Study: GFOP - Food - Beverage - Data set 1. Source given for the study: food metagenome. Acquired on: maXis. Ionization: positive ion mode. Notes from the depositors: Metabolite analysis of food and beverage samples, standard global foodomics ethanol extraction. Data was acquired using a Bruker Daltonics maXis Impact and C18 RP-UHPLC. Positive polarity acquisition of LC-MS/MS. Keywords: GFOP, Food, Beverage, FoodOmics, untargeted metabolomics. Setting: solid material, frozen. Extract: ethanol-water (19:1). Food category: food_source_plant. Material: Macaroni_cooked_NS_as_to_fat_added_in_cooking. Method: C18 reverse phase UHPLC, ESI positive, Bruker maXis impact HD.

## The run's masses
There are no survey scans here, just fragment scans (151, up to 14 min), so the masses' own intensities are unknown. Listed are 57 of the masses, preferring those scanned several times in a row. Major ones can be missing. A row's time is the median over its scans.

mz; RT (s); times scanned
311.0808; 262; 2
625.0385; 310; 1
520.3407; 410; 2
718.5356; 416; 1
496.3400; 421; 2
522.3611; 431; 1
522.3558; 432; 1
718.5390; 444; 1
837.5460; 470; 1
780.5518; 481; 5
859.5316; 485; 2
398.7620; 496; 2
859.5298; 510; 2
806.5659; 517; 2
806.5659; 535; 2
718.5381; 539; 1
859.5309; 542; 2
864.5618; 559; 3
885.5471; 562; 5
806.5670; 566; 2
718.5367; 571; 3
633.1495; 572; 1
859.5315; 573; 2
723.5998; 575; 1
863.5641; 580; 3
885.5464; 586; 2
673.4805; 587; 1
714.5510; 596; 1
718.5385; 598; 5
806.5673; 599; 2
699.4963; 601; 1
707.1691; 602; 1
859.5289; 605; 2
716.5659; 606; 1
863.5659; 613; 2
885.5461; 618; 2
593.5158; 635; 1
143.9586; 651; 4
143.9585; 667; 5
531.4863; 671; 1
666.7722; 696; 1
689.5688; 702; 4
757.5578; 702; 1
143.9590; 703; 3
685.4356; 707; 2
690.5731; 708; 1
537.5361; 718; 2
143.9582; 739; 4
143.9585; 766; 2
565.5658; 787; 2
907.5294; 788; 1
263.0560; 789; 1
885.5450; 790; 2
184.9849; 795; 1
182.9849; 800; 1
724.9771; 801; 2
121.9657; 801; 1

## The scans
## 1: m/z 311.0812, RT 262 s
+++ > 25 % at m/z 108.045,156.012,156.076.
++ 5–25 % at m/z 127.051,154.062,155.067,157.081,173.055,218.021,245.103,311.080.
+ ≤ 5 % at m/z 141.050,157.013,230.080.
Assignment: Likely Sulfadimethoxine, COc1cc(NS(=O)(=O)c2ccc(N)cc2)nc(OC)n1 (C12H14N4O4S, [M+H]+). Estimated probability 0.79. Likely class: Benzene and substituted derivatives.
Assigned peaks: 108.045 = C6H6NO+ | 156.012 = C6H6NO2S+ | 156.076 = C6H10N3O2+ | 173.055 = C6H9N2O4+ | 245.103 = C12H13N4O2+ | 311.080 = C12H15N4O4S+ (precursor)
Structure candidates for C12H14N4O4S [M+H]+, most likely first: Sulfadimethoxine, COc1cc(NS(=O)(=O)c2ccc(N)cc2)nc(OC)n1: 0.79 | sulphamoprine, COc1cc(OC)nc(NS(=O)(=O)c2ccc(N)cc2)n1: 0.09 | Sulfadoxine, COc1ncnc(NS(=O)(=O)c2ccc(N)cc2)c1OC: 0.05 | not listed: 0.07

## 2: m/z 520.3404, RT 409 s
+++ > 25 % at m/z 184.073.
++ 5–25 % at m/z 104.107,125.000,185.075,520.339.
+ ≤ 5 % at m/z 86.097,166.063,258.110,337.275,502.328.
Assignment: lysophosphatidylcholine; LPC 18:2; C26H50NO7P; [M+H]+.
Assigned peaks: 86.097 = C5H12N+ | 104.107 = C5H14NO+ | 125.000 = C2H6O4P+ | 184.073 = C5H15NO4P+ | 502.328 = C26H49NO6P+ | 520.339 = C26H51NO7P+ (precursor)

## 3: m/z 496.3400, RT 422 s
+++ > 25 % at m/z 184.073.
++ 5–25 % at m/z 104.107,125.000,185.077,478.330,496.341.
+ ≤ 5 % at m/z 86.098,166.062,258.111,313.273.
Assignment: lysophosphatidylcholine; LPC 16:0; C24H50NO7P; [M+H]+.
Assigned peaks: 104.107 = C5H14NO+ | 125.000 = C2H6O4P+ | 184.073 = C5H15NO4P+ | 258.111 = C8H21NO6P+ | 478.330 = C24H49NO6P+ | 496.341 = C24H51NO7P+ (precursor)

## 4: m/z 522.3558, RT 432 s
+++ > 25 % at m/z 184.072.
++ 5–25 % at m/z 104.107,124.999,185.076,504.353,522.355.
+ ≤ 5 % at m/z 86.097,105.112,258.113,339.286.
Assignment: Fragments are those of a lysophosphatidylcholine. Mass fits LPC 18:1, C26H52NO7P, as [M+H]+.
Assigned peaks: 86.097 = C5H12N+ | 104.107 = C5H14NO+ | 124.999 = C2H6O4P+ | 184.072 = C5H15NO4P+ | 522.355 = C26H53NO7P+ (precursor)

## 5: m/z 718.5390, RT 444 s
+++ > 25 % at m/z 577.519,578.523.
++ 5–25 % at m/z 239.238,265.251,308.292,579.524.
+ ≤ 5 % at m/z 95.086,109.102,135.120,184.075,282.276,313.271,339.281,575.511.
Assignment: [M+H]+ of PE 34:1, C39H76NO8P (rule-based lipid annotation).
Assigned peaks: 239.238 = C16H31O+ | 577.519 = C37H69O4+

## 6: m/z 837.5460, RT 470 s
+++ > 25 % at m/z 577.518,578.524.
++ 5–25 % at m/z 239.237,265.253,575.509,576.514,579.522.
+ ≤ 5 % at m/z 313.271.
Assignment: Ion C43H82O13P+, likely [M+H]+ of C43H81O13P; structure open. Estimated probability 0.99.
Assigned peaks: 239.237 = C16H31O+ | 265.253 = C18H33O+ | 577.518 = C37H69O4+

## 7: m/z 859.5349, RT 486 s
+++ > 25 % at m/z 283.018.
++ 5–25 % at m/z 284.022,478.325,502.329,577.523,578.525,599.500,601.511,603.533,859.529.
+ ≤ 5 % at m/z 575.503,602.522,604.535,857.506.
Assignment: Ion C43H81NaO13P+, likely [M+Na]+ of C43H81O13P; structure open. Estimated probability 0.96.
Assigned peaks: 283.018 = C6H13NaO9P+ | 577.523 = C37H69O4+ | 859.529 = C43H81NaO13P+ (precursor)

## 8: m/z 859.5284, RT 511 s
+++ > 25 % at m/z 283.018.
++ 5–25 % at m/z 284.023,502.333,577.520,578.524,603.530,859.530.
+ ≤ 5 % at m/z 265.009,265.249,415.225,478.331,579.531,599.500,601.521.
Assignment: Ion C43H81NaO13P+, likely [M+Na]+ of C43H81O13P; structure open. Estimated probability 0.97.
Assigned peaks: 283.018 = C6H13NaO9P+ | 859.530 = C43H81NaO13P+ (precursor)

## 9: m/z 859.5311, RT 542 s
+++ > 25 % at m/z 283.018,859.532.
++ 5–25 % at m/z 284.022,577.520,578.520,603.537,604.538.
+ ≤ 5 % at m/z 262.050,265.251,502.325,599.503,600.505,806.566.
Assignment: Ion C43H81NaO13P+, likely [M+Na]+ of C43H81O13P; structure open. Estimated probability 0.97.
Assigned peaks: 283.018 = C6H13NaO9P+ | 603.537 = C39H71O4+ | 859.532 = C43H81NaO13P+ (precursor)

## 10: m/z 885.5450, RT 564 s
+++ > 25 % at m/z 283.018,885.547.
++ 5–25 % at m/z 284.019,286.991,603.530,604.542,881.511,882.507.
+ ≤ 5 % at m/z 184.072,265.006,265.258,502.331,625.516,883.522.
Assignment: Ion C45H83NaO13P+, likely [M+Na]+ of C45H83O13P; structure open. Estimated probability 0.94. Likely class: Glycerophospholipids.
Assigned peaks: 283.018 = C6H13NaO9P+ | 885.547 = C45H83NaO13P+ (precursor)

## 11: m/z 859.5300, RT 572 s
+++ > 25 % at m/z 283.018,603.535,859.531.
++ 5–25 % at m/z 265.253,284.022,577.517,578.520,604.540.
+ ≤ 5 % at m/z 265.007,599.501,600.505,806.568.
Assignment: Ion C43H81NaO13P+, likely [M+Na]+ of C43H81O13P; structure open. Estimated probability 0.96. Likely class: Glycerophospholipids.
Assigned peaks: 265.253 = C18H33O+ | 283.018 = C6H13NaO9P+ | 859.531 = C43H81NaO13P+ (precursor)

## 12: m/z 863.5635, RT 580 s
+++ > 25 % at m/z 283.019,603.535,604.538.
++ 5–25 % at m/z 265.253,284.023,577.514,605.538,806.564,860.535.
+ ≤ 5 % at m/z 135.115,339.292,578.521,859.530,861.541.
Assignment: Ion C45H84O13P+, likely [M+H]+ of C45H83O13P; structure open. Estimated probability 0.82. Likely class: Glycerophospholipids.
Assigned peaks: 265.253 = C18H33O+ | 603.535 = C39H71O4+

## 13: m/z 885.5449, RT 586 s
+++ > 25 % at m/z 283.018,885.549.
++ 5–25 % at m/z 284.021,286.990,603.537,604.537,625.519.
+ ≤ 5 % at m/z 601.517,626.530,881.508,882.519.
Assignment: Ion C45H83NaO13P+, likely [M+Na]+ of C45H83O13P; structure open. Estimated probability 0.96. Likely class: Glycerophospholipids.
Assigned peaks: 283.018 = C6H13NaO9P+ | 603.537 = C39H71O4+ | 885.549 = C45H83NaO13P+ (precursor)

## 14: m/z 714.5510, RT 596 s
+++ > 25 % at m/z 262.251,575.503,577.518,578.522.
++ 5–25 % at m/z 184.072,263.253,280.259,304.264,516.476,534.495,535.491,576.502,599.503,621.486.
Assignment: Tentatively the lipid HexCer 34:2;O3 (C40H75NO9, [M+H]+). A better scan would help confirm this. Estimated probability 0.91.
Assigned peaks: 262.251 = C18H32N+ | 304.264 = C20H34NO+ | 516.476 = C34H62NO2+ | 575.503 = C37H67O4+ | 576.502 = C36H66NO4+ | 577.518 = C37H69O4+ | 599.503 = C39H67O4+

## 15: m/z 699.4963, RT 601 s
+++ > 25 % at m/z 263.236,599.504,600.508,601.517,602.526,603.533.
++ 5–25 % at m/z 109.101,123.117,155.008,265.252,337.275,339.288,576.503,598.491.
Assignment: [M+H]+ of PA 36:3, C39H71O8P. Estimated probability 0.95.
Assigned peaks: 109.101 = C8H13+ | 123.117 = C9H15+ | 263.236 = C18H31O+ | 265.252 = C18H33O+ | 337.275 = C21H37O3+ | 339.288 = C21H39O3+ | 599.504 = C39H67O4+ | 601.517 = C39H69O4+ | 602.526 = C39H70O4+• | 603.533 = C39H71O4+

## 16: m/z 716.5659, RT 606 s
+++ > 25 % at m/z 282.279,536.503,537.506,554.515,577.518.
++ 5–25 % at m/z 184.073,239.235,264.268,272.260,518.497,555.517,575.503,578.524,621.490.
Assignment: Ion C40H78NO9+, likely [M+H]+ of C40H77NO9; structure open. Estimated probability 0.94. Likely class: Sphingolipids.
Assigned peaks: 239.235 = C16H31O+ | 264.268 = C18H34N+ | 282.279 = C18H36NO+ | 536.503 = C34H66NO3+ | 554.515 = C34H68NO4+ | 575.503 = C37H67O4+ | 577.518 = C37H69O4+ | 621.490 = C34H69O9+

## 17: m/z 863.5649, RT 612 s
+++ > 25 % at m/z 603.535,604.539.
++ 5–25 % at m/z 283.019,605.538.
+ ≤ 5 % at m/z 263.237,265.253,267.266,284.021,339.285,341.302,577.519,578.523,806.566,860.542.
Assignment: Ion C45H84O13P+, likely [M+H]+ of C45H83O13P; structure open. Estimated probability 0.81. Likely class: Glycerophospholipids.
Assigned peaks: 265.253 = C18H33O+ | 603.535 = C39H71O4+

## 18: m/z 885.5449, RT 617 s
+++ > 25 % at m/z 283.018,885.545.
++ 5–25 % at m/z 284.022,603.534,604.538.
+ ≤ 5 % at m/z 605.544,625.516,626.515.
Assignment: Elutes with scan 17, and together they fit one molecule, C45H83O13P, as [M+H]+ there and [M+Na]+ here. The ion is then C45H83NaO13P+.
Assigned peaks: 283.018 = C6H13NaO9P+ | 885.545 = C45H83NaO13P+ (precursor)

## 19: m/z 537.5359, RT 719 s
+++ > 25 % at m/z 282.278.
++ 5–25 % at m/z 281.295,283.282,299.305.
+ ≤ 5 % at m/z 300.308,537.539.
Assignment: Tentatively N-[2-(hexadecanoylamino)ethyl]hexadecanamide, CCCCCCCCCCCCCCCC(=O)NCCNC(=O)CCCCCCCCCCCCCCC or a related isomer (C34H68N2O2, [M+H]+). Estimated probability 0.68. Likely class: Fatty Acyls.
Assigned peaks: 281.295 = C18H37N2+ | 282.278 = C18H36NO+ | 299.305 = C18H39N2O+ | 537.539 = C34H69N2O2+ (precursor)

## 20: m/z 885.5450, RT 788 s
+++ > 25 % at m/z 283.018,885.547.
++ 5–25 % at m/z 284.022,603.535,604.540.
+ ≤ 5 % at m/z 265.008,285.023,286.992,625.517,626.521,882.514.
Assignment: Ion C45H83NaO13P+, likely [M+Na]+ of C45H83O13P; structure open. Estimated probability 0.96. Likely class: Glycerophospholipids.
Assigned peaks: 283.018 = C6H13NaO9P+ | 885.547 = C45H83NaO13P+ (precursor)

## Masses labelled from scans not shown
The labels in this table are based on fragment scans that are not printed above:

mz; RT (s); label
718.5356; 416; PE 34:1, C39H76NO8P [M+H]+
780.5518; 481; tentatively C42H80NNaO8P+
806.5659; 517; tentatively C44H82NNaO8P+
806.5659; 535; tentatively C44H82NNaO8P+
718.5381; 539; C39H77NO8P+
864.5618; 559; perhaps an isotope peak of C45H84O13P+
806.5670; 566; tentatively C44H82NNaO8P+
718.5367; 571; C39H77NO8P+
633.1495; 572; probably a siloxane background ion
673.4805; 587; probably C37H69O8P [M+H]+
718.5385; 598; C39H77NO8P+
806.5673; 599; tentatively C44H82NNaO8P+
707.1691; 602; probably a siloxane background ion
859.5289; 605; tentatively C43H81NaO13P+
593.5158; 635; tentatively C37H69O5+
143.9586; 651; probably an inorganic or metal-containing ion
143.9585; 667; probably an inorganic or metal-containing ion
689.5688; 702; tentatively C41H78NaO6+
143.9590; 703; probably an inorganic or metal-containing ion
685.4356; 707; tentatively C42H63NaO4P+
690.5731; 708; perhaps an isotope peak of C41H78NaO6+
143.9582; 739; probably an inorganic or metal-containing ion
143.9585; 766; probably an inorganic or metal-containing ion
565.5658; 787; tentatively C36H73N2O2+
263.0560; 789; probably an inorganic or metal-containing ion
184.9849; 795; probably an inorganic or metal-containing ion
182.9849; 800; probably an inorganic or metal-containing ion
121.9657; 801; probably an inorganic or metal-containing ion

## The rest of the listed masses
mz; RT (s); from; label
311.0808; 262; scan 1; likely Sulfadimethoxine, C12H14N4O4S [M+H]+, often an added standard
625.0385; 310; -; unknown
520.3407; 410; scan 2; LPC 18:2, C26H50NO7P [M+H]+
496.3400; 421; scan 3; LPC 16:0, C24H50NO7P [M+H]+
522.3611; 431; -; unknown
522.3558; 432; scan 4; LPC 18:1, C26H52NO7P [M+H]+
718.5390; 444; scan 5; PE 34:1, C39H76NO8P [M+H]+
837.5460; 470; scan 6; probably C43H81O13P [M+H]+
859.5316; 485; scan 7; probably C43H81O13P [M+Na]+
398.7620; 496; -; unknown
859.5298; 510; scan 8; probably C43H81O13P [M+Na]+
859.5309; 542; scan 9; probably C43H81O13P [M+Na]+
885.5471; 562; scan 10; probably C45H83O13P [M+Na]+
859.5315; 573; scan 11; probably C43H81O13P [M+Na]+
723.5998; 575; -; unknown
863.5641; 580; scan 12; probably C45H83O13P [M+H]+
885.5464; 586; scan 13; probably C45H83O13P [M+Na]+
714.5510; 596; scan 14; tentatively HexCer 34:2;O3, C40H75NO9 [M+H]+
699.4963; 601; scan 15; PA 36:3, C39H71O8P [M+H]+
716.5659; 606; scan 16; probably C40H77NO9 [M+H]+
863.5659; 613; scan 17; probably C45H83O13P [M+H]+
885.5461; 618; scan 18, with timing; probably [M+Na]+ of the molecule that gives 863.5659 (C45H83O13P)
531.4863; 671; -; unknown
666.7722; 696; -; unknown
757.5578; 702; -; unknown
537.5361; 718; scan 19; tentatively N-[2-(hexadecanoylamino)ethyl]hexadecanamide or an isomer, C34H68N2O2 [M+H]+, usually a lab contaminant
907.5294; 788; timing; probably [M+2Na-H]+ of the molecule that gives 885.5450 (C45H83O13P)
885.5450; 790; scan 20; probably C45H83O13P [M+Na]+
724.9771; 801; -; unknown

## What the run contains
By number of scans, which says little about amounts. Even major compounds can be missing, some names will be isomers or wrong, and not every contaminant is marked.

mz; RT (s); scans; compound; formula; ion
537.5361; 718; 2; tentatively N-[2-(hexadecanoylamino)ethyl]hexadecanamide or an isomer, usually a lab contaminant; C34H68N2O2; [M+H]+
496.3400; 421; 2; LPC 16:0; C24H50NO7P; [M+H]+
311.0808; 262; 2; likely Sulfadimethoxine, often an added standard; C12H14N4O4S; [M+H]+
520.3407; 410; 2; LPC 18:2; C26H50NO7P; [M+H]+
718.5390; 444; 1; PE 34:1; C39H76NO8P; [M+H]+
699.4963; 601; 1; PA 36:3; C39H71O8P; [M+H]+
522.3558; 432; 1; LPC 18:1; C26H52NO7P; [M+H]+
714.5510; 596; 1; tentatively HexCer 34:2;O3; C40H75NO9; [M+H]+